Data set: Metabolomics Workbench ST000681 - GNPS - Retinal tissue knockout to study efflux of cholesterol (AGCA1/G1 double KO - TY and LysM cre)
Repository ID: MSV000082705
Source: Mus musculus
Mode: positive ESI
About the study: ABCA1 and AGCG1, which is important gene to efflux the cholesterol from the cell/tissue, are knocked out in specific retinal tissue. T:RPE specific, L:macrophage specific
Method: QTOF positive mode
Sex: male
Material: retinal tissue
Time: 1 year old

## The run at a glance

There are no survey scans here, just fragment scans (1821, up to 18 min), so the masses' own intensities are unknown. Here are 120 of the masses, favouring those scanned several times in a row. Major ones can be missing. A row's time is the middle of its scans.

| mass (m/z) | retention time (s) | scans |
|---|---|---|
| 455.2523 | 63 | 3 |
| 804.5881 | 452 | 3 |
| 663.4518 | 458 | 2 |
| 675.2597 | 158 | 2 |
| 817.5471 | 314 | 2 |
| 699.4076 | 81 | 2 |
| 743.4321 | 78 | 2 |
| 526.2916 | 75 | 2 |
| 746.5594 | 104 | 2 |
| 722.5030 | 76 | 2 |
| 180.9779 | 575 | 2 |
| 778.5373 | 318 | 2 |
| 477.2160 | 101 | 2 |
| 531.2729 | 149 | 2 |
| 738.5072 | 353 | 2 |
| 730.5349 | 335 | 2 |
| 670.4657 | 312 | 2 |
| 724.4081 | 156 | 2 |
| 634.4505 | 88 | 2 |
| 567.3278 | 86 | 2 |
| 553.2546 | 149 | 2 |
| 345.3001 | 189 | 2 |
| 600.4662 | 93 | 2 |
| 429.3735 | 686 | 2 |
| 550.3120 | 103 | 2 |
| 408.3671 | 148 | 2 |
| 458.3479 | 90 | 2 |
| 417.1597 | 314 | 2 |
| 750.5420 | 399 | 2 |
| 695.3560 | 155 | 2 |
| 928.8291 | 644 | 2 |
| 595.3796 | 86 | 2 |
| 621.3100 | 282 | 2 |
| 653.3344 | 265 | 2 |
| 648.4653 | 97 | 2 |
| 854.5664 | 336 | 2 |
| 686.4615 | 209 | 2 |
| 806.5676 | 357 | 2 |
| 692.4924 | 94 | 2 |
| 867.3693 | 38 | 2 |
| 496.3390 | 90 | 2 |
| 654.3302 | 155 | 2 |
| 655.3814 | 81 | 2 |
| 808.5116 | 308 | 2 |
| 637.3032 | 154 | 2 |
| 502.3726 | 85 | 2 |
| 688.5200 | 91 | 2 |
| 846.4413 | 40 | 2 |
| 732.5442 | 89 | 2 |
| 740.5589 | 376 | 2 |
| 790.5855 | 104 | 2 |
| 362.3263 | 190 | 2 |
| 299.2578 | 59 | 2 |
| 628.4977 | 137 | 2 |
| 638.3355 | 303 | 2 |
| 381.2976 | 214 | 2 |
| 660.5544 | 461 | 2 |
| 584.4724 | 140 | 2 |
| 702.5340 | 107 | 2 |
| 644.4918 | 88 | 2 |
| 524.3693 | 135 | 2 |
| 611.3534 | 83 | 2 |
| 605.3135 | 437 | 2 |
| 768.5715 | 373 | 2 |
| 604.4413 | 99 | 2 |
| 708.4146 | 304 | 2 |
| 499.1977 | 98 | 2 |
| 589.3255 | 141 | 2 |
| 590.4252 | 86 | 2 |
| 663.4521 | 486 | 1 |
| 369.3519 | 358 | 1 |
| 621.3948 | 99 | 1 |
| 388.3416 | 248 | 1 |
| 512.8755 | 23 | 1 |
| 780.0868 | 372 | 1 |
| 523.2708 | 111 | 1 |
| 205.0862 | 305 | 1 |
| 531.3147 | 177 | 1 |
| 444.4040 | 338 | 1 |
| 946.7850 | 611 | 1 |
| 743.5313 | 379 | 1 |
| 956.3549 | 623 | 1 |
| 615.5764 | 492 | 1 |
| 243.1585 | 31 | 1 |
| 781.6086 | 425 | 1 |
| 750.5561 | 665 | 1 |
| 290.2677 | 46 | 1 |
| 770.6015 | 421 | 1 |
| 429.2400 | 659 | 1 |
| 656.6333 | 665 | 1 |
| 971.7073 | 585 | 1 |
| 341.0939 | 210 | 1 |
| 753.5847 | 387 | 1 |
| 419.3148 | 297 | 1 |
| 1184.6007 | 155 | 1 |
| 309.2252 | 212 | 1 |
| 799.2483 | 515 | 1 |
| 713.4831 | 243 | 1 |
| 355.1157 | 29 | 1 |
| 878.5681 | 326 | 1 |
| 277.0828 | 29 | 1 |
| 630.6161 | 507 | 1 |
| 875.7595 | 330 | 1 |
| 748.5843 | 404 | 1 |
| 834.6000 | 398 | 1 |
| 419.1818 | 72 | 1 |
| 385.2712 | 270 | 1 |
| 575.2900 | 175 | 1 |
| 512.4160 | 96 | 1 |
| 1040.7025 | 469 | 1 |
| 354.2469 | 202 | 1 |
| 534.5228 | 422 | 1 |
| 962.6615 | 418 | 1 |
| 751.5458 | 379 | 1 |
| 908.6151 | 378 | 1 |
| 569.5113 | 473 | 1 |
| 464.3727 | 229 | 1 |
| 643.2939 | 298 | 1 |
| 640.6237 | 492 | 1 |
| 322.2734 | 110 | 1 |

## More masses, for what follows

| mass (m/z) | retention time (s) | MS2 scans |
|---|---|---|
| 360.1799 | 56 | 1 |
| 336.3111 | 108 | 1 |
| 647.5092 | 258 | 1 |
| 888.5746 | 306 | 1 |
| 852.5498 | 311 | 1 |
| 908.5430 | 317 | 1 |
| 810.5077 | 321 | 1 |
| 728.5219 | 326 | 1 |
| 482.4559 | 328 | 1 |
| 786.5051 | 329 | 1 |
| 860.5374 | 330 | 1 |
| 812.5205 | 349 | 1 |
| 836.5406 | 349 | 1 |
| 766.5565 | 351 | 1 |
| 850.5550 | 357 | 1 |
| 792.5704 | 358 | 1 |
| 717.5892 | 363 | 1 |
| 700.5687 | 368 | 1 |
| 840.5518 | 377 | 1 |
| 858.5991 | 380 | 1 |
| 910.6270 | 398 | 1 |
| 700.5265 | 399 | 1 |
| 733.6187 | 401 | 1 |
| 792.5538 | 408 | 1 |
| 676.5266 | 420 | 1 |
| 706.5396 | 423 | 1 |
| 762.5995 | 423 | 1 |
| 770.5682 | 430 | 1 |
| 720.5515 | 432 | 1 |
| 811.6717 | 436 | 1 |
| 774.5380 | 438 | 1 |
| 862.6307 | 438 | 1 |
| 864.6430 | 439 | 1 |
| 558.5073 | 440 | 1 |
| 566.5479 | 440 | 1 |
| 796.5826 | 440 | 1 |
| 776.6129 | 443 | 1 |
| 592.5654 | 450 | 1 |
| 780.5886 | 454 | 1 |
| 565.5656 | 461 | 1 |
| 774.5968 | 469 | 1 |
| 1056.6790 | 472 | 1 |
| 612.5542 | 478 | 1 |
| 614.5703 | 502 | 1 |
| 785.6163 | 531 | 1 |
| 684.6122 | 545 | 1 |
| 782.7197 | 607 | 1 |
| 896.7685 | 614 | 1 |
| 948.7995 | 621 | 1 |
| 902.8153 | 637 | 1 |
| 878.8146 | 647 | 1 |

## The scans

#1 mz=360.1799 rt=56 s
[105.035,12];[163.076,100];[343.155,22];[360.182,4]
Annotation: Tentatively Di(propylene glycol) dibenzoate, CC(COCC(C)OC(=O)c1ccccc1)OC(=O)c1ccccc1 or a related isomer (C20H22O5, [M+NH4]+). (p = 0.58).
Structure candidates for C20H22O5 [M+NH4]+, most likely first: Di(propylene glycol) dibenzoate, CC(COCC(C)OC(=O)c1ccccc1)OC(=O)c1ccccc1: 40% | 3-(3-benzoyloxypropoxy)propyl benzoate, O=C(OCCCOCCCOC(=O)c1ccccc1)c1ccccc1: 8% | 2-(2-benzoyloxypropoxy)propyl benzoate, CC(COC(=O)c1ccccc1)OCC(C)OC(=O)c1ccccc1: 4% | 2-(1-benzoyloxypropan-2-yloxy)propyl benzoate, CC(COC(=O)c1ccccc1)OC(C)COC(=O)c1ccccc1: 3% | something else: 45%
Annotated peaks: 105.035 C7H5O+ | 163.076 C10H11O2+ | 343.155 C20H23O5+ (NH3 lost) | 360.182 precursor

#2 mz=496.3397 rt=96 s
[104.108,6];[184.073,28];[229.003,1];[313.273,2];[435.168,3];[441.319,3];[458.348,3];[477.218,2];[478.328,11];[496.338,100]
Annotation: Level 3: LPC 16:0 | C24H50NO7P | [M+H]+.
Annotated peaks: 104.108 C5H14NO+ | 184.073 C5H15NO4P+ | 313.273 C19H37O3+ | 478.328 C24H49NO6P+ (H2O lost) | 496.338 precursor

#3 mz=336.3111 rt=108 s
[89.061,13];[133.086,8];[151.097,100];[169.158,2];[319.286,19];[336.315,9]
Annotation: [M+NH4]+ of C18H38O4; probably Triethylene Glycol Monododecyl Ether, CCCCCCCCCCCCOCCOCCOCCO or a near isomer. (p = 0.80). Likely class: Organooxygen compounds.
Annotated peaks: 151.097 C6H15O4+ | 319.286 C18H39O4+ (NH3 lost) | 336.315 precursor

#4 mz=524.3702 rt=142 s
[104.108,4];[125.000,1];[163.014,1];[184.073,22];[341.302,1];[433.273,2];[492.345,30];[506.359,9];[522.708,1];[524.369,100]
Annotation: lysophosphatidylcholine; LPC 18:0; C26H54NO7P; [M+H]+.
Annotated peaks: 104.108 C5H14NO+ | 184.073 C5H15NO4P+ | 492.345 C25H51NO6P+ (CH4O lost) | 524.369 precursor

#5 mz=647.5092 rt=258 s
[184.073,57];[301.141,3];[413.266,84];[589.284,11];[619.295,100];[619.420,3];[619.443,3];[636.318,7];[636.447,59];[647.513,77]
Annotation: Level 3: SM 30:1;O2 | C35H71N2O6P | [M+H]+.

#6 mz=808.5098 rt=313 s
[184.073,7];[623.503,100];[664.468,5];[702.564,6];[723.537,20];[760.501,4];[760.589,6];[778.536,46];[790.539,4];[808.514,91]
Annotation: Lipid: PS 38:6 (C44H74NO10P, [M+H]+).

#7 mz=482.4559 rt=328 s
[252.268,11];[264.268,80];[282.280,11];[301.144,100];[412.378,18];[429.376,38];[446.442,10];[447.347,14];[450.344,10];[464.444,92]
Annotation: ceramide; Cer 18:1;O2/12:0; C30H59NO3; [M+H]+.
Annotated peaks: 252.268 C17H34N+ | 264.268 C18H34N+ | 282.280 C18H36NO+ | 412.378 C25H50NO3+ (C5H10 lost)

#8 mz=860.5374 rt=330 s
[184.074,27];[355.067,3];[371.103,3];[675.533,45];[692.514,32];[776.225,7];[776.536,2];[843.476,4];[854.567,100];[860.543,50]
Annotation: Fragments are those of a phosphatidylserine. Mass fits PS 42:8, C48H78NO10P, as [M+H]+.

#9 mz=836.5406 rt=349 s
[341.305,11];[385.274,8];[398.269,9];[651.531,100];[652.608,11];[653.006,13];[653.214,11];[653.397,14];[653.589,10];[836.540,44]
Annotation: Level 3: PS 40:6 | C46H78NO10P | [M+H]+.
Annotated peaks: 341.305 C21H41O3+ | 652.608 C44H78NO2+ | 653.589 C44H77O3+ | 836.540 precursor

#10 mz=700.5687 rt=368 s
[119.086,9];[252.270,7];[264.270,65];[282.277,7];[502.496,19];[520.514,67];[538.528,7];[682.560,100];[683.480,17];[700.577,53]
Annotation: HexCer 18:1;O2/16:0, C40H77NO8, [M+H]+; hexosylceramide by its class-specific fragments.
Annotated peaks: 119.086 C9H11+ | 252.270 C17H34N+ | 264.270 C18H34N+ | 682.560 C40H76NO7+ (H2O lost) | 700.577 precursor

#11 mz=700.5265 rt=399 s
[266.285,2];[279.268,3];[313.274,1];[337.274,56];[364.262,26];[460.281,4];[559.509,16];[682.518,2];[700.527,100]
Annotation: Tentatively the lipid PE O-34:3 (C39H74NO7P, [M+H]+). (p = 0.58).
Annotated peaks: 279.268 C19H35O+ | 337.274 C21H37O3+ | 364.262 C18H39NO4P+ | 559.509 C37H67O3+ | 700.527 precursor

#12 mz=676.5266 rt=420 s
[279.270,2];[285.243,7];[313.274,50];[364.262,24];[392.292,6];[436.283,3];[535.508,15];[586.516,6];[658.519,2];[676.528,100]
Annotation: C37H74NO7P, [M+H]+: PE O-32:1 or an isomer (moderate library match).
Annotated peaks: 285.243 C17H33O3+ | 313.274 C19H37O3+ | 364.262 C18H39NO4P+ | 392.292 C20H43NO4P+ | 676.528 precursor

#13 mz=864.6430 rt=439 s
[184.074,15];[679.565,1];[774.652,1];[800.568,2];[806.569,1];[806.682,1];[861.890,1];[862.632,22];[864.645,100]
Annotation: Level 3: PC 42:5 | C50H90NO8P | [M+H]+.
Annotated peaks: 184.074 C5H15NO4P+ | 864.645 precursor

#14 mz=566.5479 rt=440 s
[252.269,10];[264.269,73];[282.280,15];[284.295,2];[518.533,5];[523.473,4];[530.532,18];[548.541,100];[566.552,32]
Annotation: Lipid: Cer 18:1;O2/18:0 (C36H71NO3, [M+H]+).
Annotated peaks: 252.269 C17H34N+ | 264.269 C18H34N+ | 282.280 C18H36NO+ | 518.533 C35H68NO+ (CH4O2 lost) | 530.532 C36H68NO+ (2 H2O lost) | 548.541 C36H70NO2+ (H2O lost) | 566.552 precursor

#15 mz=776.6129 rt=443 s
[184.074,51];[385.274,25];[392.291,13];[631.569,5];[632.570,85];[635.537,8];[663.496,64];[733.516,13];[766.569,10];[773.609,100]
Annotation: PC 35:0, C43H86NO8P, [M+H]+; phosphatidylcholine by its class-specific fragments.
Annotated peaks: 184.074 C5H15NO4P+ | 631.569 C41H75O4+ | 635.537 C36H76O6P+ | 663.496 C36H72O8P+

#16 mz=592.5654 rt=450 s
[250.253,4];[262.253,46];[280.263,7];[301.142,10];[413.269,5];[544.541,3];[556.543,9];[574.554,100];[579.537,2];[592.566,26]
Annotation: Tentatively the lipid Cer 38:2;O2 (C38H73NO3, [M+H]+). (p = 0.59).
Annotated peaks: 250.253 C17H32N+ | 262.253 C18H32N+ | 280.263 C18H34NO+ | 574.554 C38H72NO2+ (H2O lost) | 592.566 precursor

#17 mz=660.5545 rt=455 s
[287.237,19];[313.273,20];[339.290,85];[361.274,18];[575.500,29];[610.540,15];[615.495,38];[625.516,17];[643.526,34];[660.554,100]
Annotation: [M+NH4]+ of DG 18:1_20:4, C41H70O5 (rule-based lipid annotation).
Annotated peaks: 287.237 C20H31O+ | 313.273 C19H37O3+ | 339.290 C21H39O3+ | 361.274 C23H37O3+ | 610.540 C37H72NO5+ (C4H2 lost) | 660.554 precursor

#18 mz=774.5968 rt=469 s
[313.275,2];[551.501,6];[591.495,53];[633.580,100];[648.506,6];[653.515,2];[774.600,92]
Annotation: [M+H]+ of PE 38:1, C43H84NO8P (rule-based lipid annotation).
Annotated peaks: 633.580 C41H77O4+ | 774.600 precursor

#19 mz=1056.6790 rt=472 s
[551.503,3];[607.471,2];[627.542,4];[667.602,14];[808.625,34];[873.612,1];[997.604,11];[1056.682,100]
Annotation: Probably PC 54:12, C62H100NO8P, as [M+K]+. Another ion of the same compound would help confirm this. (p = 0.78).
Annotated peaks: 667.602 C45H79O3+ | 1056.682 precursor

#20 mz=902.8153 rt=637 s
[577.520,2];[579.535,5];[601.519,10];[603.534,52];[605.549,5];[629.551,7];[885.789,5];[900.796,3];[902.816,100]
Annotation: Lipid: TG 54:3 (C57H104O6, [M+NH4]+).
Annotated peaks: 579.535 C37H71O4+ | 601.519 C39H69O4+ | 603.534 C39H71O4+ | 605.549 C39H73O4+ | 629.551 C41H73O4+ | 885.789 C57H105O6+ (NH3 lost) | 902.816 precursor

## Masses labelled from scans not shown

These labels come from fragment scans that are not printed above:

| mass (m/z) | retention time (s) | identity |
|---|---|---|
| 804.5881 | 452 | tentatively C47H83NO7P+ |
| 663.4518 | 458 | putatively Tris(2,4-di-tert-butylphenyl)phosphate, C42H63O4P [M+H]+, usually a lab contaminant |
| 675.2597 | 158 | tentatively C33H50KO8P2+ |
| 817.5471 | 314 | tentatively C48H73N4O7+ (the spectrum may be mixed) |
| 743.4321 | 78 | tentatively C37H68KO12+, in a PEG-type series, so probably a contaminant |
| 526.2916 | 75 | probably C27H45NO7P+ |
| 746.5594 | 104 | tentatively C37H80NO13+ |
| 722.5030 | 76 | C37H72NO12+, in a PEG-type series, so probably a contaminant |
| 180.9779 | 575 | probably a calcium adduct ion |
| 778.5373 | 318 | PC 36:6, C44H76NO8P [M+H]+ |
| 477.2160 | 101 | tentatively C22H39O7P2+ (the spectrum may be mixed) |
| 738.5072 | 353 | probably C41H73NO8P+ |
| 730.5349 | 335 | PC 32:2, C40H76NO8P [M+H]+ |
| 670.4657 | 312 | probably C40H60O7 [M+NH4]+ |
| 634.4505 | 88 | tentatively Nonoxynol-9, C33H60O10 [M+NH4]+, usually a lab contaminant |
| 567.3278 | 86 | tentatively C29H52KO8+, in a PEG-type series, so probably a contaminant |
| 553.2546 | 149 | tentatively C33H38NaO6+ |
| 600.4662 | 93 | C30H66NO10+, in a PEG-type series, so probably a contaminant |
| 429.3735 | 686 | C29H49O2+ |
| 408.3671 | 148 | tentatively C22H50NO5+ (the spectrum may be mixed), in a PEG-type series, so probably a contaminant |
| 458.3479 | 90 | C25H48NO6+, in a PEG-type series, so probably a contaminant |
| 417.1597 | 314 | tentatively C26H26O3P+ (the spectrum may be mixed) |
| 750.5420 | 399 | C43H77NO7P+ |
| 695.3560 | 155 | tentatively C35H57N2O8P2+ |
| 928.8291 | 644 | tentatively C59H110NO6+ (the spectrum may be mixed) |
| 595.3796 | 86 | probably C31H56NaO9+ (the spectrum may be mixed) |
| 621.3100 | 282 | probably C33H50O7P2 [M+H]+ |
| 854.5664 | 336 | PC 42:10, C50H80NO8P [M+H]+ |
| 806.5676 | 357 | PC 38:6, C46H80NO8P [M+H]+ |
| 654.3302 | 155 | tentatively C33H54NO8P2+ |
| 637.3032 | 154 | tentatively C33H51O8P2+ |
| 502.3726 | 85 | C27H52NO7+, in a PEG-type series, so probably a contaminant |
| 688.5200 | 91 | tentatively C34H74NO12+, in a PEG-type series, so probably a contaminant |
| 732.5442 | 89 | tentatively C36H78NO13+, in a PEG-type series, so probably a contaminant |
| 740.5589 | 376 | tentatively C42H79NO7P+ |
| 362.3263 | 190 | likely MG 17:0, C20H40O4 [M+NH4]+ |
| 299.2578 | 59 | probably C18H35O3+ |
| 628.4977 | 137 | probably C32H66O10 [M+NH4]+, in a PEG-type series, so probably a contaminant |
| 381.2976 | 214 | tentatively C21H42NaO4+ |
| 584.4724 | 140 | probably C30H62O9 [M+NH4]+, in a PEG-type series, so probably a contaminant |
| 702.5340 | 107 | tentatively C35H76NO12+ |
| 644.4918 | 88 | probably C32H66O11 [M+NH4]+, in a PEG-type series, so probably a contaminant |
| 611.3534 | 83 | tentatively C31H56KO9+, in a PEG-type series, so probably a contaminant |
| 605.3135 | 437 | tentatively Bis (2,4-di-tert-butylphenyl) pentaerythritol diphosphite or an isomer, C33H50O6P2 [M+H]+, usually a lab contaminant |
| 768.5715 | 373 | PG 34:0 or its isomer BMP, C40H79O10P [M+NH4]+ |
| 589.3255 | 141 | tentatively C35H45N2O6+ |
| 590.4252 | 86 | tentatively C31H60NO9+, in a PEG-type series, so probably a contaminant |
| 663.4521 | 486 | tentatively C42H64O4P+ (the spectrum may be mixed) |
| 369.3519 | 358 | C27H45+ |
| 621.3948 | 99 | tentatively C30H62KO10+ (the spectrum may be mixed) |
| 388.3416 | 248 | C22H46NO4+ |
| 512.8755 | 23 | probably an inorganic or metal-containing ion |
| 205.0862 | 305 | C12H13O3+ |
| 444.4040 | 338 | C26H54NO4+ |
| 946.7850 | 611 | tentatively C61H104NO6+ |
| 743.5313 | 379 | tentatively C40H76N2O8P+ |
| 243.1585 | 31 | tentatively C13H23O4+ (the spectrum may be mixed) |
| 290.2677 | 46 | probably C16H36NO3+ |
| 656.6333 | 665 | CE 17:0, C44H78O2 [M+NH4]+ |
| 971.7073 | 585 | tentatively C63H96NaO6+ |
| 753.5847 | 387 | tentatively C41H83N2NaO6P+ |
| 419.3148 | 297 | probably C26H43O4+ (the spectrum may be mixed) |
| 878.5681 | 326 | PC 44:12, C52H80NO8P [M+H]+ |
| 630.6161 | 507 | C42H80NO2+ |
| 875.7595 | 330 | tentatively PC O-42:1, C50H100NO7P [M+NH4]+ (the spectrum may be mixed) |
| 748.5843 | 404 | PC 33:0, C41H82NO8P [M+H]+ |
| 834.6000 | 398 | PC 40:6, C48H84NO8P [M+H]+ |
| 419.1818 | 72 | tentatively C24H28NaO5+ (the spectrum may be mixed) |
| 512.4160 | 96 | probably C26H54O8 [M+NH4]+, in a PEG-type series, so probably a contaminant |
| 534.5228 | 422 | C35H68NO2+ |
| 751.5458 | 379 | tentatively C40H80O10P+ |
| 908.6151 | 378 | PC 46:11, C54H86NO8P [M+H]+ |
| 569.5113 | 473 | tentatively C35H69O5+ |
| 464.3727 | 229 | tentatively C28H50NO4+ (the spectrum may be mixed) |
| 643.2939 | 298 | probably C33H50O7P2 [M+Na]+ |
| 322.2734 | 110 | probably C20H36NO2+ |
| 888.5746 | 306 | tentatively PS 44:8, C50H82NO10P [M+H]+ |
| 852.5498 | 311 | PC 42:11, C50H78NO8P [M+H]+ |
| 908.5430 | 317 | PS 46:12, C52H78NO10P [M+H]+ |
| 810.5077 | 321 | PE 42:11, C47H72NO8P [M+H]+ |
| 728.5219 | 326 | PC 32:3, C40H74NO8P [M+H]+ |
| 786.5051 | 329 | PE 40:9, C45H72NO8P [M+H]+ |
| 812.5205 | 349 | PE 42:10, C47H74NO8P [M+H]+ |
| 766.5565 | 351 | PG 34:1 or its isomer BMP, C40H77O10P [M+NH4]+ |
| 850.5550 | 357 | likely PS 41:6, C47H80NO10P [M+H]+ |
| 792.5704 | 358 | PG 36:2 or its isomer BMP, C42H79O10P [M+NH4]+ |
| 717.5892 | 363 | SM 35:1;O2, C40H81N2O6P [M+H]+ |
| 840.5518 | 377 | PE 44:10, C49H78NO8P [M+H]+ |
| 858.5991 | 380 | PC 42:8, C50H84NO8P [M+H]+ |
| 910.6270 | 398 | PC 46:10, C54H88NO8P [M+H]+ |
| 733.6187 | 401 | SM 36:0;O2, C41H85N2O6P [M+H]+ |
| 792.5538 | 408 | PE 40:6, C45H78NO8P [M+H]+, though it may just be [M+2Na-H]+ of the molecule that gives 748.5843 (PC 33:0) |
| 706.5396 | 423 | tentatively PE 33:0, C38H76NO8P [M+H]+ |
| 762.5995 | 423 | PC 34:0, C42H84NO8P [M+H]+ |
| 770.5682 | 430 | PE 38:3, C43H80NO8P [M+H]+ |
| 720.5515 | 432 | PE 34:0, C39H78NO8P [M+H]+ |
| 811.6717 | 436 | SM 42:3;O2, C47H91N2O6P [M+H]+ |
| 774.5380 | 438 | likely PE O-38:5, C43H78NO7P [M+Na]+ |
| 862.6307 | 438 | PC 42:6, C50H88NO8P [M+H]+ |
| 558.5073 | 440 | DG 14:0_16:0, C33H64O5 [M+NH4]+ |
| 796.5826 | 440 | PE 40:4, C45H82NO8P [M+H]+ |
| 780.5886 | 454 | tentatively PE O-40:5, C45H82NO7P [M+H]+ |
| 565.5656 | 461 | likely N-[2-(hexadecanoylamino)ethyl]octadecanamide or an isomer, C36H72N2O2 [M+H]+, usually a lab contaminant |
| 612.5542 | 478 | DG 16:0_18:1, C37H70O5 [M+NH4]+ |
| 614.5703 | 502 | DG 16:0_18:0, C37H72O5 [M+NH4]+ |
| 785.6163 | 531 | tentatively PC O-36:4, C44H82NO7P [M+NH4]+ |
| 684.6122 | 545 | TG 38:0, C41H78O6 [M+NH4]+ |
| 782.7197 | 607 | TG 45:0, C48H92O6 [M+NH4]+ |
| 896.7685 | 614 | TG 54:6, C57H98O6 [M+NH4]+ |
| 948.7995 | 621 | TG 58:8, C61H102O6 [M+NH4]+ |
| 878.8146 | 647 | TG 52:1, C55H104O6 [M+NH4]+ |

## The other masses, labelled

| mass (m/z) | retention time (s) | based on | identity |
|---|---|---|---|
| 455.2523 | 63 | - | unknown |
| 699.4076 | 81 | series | probably an ethoxylated polymer, in a series 44.026 Da apart in neutral mass |
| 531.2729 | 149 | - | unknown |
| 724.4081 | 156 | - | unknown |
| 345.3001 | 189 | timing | probably [M+H]+ of the molecule that gives 362.3263 (likely MG 17:0) |
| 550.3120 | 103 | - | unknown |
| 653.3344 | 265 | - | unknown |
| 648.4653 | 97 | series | probably an ethoxylated polymer, in a series 44.026 Da apart in neutral mass |
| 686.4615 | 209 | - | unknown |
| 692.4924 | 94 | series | probably an ethoxylated polymer, in a series 44.026 Da apart in neutral mass |
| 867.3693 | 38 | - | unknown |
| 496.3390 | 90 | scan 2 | LPC 16:0, C24H50NO7P [M+H]+ |
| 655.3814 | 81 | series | probably an ethoxylated polymer, in a series 44.026 Da apart in neutral mass |
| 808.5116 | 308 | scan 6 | PS 38:6, C44H74NO10P [M+H]+ |
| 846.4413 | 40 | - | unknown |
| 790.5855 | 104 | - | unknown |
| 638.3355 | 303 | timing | probably [M+NH4]+ of the molecule that gives 643.2939 (C33H50O7P2) |
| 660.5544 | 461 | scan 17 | DG 18:1_20:4, C41H70O5 [M+NH4]+ |
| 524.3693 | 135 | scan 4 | LPC 18:0, C26H54NO7P [M+H]+ |
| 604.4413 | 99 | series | probably an ethoxylated polymer, in a series 44.026 Da apart in neutral mass |
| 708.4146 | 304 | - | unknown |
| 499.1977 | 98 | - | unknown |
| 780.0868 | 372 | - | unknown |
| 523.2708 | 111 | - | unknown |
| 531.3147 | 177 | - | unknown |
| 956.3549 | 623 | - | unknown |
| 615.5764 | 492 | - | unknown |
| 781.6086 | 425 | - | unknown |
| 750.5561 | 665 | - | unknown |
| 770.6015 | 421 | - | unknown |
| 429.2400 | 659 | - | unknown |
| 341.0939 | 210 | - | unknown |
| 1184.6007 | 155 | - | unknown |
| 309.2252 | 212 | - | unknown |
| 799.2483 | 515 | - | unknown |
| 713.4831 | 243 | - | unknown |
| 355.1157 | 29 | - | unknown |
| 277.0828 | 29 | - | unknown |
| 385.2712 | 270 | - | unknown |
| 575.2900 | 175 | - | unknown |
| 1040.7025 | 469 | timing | probably [M+Na]+ of the molecule that gives 1056.6790 (likely PC 54:12) |
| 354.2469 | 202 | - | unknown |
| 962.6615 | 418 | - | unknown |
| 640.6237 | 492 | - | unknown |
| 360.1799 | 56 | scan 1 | tentatively Di(propylene glycol) dibenzoate or an isomer, C20H22O5 [M+NH4]+, usually a lab contaminant |
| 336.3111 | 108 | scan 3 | likely Triethylene Glycol Monododecyl Ether or an isomer, C18H38O4 [M+NH4]+, usually a lab contaminant |
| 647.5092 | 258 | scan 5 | SM 30:1;O2, C35H71N2O6P [M+H]+ |
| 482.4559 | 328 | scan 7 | Cer 18:1;O2/12:0, C30H59NO3 [M+H]+ |
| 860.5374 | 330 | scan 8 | PS 42:8, C48H78NO10P [M+H]+ |
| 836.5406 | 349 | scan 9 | PS 40:6, C46H78NO10P [M+H]+ |
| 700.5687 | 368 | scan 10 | HexCer 18:1;O2/16:0, C40H77NO8 [M+H]+ |
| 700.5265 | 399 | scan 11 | tentatively PE O-34:3, C39H74NO7P [M+H]+ |
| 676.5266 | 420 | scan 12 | tentatively PE O-32:1 or an isomer, C37H74NO7P [M+H]+ |
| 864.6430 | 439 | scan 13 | PC 42:5, C50H90NO8P [M+H]+ |
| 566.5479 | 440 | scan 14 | Cer 18:1;O2/18:0, C36H71NO3 [M+H]+ |
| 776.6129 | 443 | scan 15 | PC 35:0, C43H86NO8P [M+H]+ |
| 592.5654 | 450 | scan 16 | tentatively Cer 38:2;O2, C38H73NO3 [M+H]+ |
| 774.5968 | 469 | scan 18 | PE 38:1, C43H84NO8P [M+H]+ |
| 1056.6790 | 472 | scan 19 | likely PC 54:12, C62H100NO8P [M+K]+ |
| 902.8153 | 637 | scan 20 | TG 54:3, C57H104O6 [M+NH4]+ |

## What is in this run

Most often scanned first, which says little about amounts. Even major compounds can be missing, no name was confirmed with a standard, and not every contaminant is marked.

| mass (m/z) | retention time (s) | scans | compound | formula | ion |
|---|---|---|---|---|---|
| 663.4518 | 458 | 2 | putatively Tris(2,4-di-tert-butylphenyl)phosphate, usually a lab contaminant | C42H63O4P | [M+H]+ |
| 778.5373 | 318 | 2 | PC 36:6 | C44H76NO8P | [M+H]+ |
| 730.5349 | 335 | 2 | PC 32:2 | C40H76NO8P | [M+H]+ |
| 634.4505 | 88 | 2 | tentatively Nonoxynol-9, usually a lab contaminant | C33H60O10 | [M+NH4]+ |
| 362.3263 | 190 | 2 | likely MG 17:0 | C20H40O4 | [M+NH4]+ |
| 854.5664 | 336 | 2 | PC 42:10 | C50H80NO8P | [M+H]+ |
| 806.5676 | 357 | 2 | PC 38:6 | C46H80NO8P | [M+H]+ |
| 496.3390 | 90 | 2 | LPC 16:0 | C24H50NO7P | [M+H]+ |
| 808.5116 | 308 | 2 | PS 38:6 | C44H74NO10P | [M+H]+ |
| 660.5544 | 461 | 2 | DG 18:1_20:4 | C41H70O5 | [M+NH4]+ |
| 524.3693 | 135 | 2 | LPC 18:0 | C26H54NO7P | [M+H]+ |
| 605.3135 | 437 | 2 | tentatively Bis (2,4-di-tert-butylphenyl) pentaerythritol diphosphite or an isomer, usually a lab contaminant | C33H50O6P2 | [M+H]+ |
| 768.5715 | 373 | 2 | PG 34:0 or its isomer BMP | C40H79O10P | [M+NH4]+ |
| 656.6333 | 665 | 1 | CE 17:0 | C44H78O2 | [M+NH4]+ |
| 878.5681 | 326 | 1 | PC 44:12 | C52H80NO8P | [M+H]+ |
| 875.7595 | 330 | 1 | tentatively PC O-42:1 (the spectrum may be mixed) | C50H100NO7P | [M+NH4]+ |
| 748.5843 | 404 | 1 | PC 33:0 | C41H82NO8P | [M+H]+ |
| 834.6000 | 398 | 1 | PC 40:6 | C48H84NO8P | [M+H]+ |
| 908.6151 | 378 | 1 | PC 46:11 | C54H86NO8P | [M+H]+ |
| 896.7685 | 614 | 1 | TG 54:6 | C57H98O6 | [M+NH4]+ |
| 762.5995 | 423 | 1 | PC 34:0 | C42H84NO8P | [M+H]+ |
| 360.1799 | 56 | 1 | tentatively Di(propylene glycol) dibenzoate or an isomer, usually a lab contaminant | C20H22O5 | [M+NH4]+ |
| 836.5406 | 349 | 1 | PS 40:6 | C46H78NO10P | [M+H]+ |
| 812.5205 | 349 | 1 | PE 42:10 | C47H74NO8P | [M+H]+ |
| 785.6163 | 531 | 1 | tentatively PC O-36:4 | C44H82NO7P | [M+NH4]+ |
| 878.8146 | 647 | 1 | TG 52:1 | C55H104O6 | [M+NH4]+ |
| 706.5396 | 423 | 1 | tentatively PE 33:0 | C38H76NO8P | [M+H]+ |
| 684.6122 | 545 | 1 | TG 38:0 | C41H78O6 | [M+NH4]+ |
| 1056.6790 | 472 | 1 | likely PC 54:12 | C62H100NO8P | [M+K]+ |
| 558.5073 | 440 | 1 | DG 14:0_16:0 | C33H64O5 | [M+NH4]+ |
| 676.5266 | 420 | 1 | tentatively PE O-32:1 or an isomer | C37H74NO7P | [M+H]+ |
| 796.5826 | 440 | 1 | PE 40:4 | C45H82NO8P | [M+H]+ |
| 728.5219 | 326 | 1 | PC 32:3 | C40H74NO8P | [M+H]+ |
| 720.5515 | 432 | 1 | PE 34:0 | C39H78NO8P | [M+H]+ |
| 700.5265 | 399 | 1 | tentatively PE O-34:3 | C39H74NO7P | [M+H]+ |
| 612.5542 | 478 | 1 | DG 16:0_18:1 | C37H70O5 | [M+NH4]+ |
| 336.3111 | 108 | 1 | likely Triethylene Glycol Monododecyl Ether or an isomer, usually a lab contaminant | C18H38O4 | [M+NH4]+ |
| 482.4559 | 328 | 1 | Cer 18:1;O2/12:0 | C30H59NO3 | [M+H]+ |
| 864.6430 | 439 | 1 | PC 42:5 | C50H90NO8P | [M+H]+ |
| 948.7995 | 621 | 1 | TG 58:8 | C61H102O6 | [M+NH4]+ |
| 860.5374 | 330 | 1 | PS 42:8 | C48H78NO10P | [M+H]+ |
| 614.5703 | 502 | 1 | DG 16:0_18:0 | C37H72O5 | [M+NH4]+ |
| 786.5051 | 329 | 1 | PE 40:9 | C45H72NO8P | [M+H]+ |
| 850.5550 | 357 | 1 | likely PS 41:6 | C47H80NO10P | [M+H]+ |
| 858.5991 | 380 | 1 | PC 42:8 | C50H84NO8P | [M+H]+ |
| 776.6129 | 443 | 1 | PC 35:0 | C43H86NO8P | [M+H]+ |
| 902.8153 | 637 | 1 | TG 54:3 | C57H104O6 | [M+NH4]+ |
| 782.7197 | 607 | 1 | TG 45:0 | C48H92O6 | [M+NH4]+ |
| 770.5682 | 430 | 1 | PE 38:3 | C43H80NO8P | [M+H]+ |
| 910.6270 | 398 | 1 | PC 46:10 | C54H88NO8P | [M+H]+ |
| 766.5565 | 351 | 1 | PG 34:1 or its isomer BMP | C40H77O10P | [M+NH4]+ |
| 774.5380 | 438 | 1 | likely PE O-38:5 | C43H78NO7P | [M+Na]+ |
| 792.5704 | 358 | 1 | PG 36:2 or its isomer BMP | C42H79O10P | [M+NH4]+ |
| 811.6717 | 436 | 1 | SM 42:3;O2 | C47H91N2O6P | [M+H]+ |
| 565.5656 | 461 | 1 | likely N-[2-(hexadecanoylamino)ethyl]octadecanamide or an isomer, usually a lab contaminant | C36H72N2O2 | [M+H]+ |
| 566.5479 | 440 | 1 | Cer 18:1;O2/18:0 | C36H71NO3 | [M+H]+ |
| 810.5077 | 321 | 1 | PE 42:11 | C47H72NO8P | [M+H]+ |
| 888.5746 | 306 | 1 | tentatively PS 44:8 | C50H82NO10P | [M+H]+ |
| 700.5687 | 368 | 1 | HexCer 18:1;O2/16:0 | C40H77NO8 | [M+H]+ |
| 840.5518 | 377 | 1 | PE 44:10 | C49H78NO8P | [M+H]+ |
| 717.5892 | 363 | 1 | SM 35:1;O2 | C40H81N2O6P | [M+H]+ |
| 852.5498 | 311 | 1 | PC 42:11 | C50H78NO8P | [M+H]+ |
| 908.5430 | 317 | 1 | PS 46:12 | C52H78NO10P | [M+H]+ |
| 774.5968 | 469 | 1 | PE 38:1 | C43H84NO8P | [M+H]+ |
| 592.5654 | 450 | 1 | tentatively Cer 38:2;O2 | C38H73NO3 | [M+H]+ |
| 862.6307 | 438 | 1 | PC 42:6 | C50H88NO8P | [M+H]+ |
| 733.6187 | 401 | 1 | SM 36:0;O2 | C41H85N2O6P | [M+H]+ |
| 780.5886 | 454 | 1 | tentatively PE O-40:5 | C45H82NO7P | [M+H]+ |
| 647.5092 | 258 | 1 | SM 30:1;O2 | C35H71N2O6P | [M+H]+ |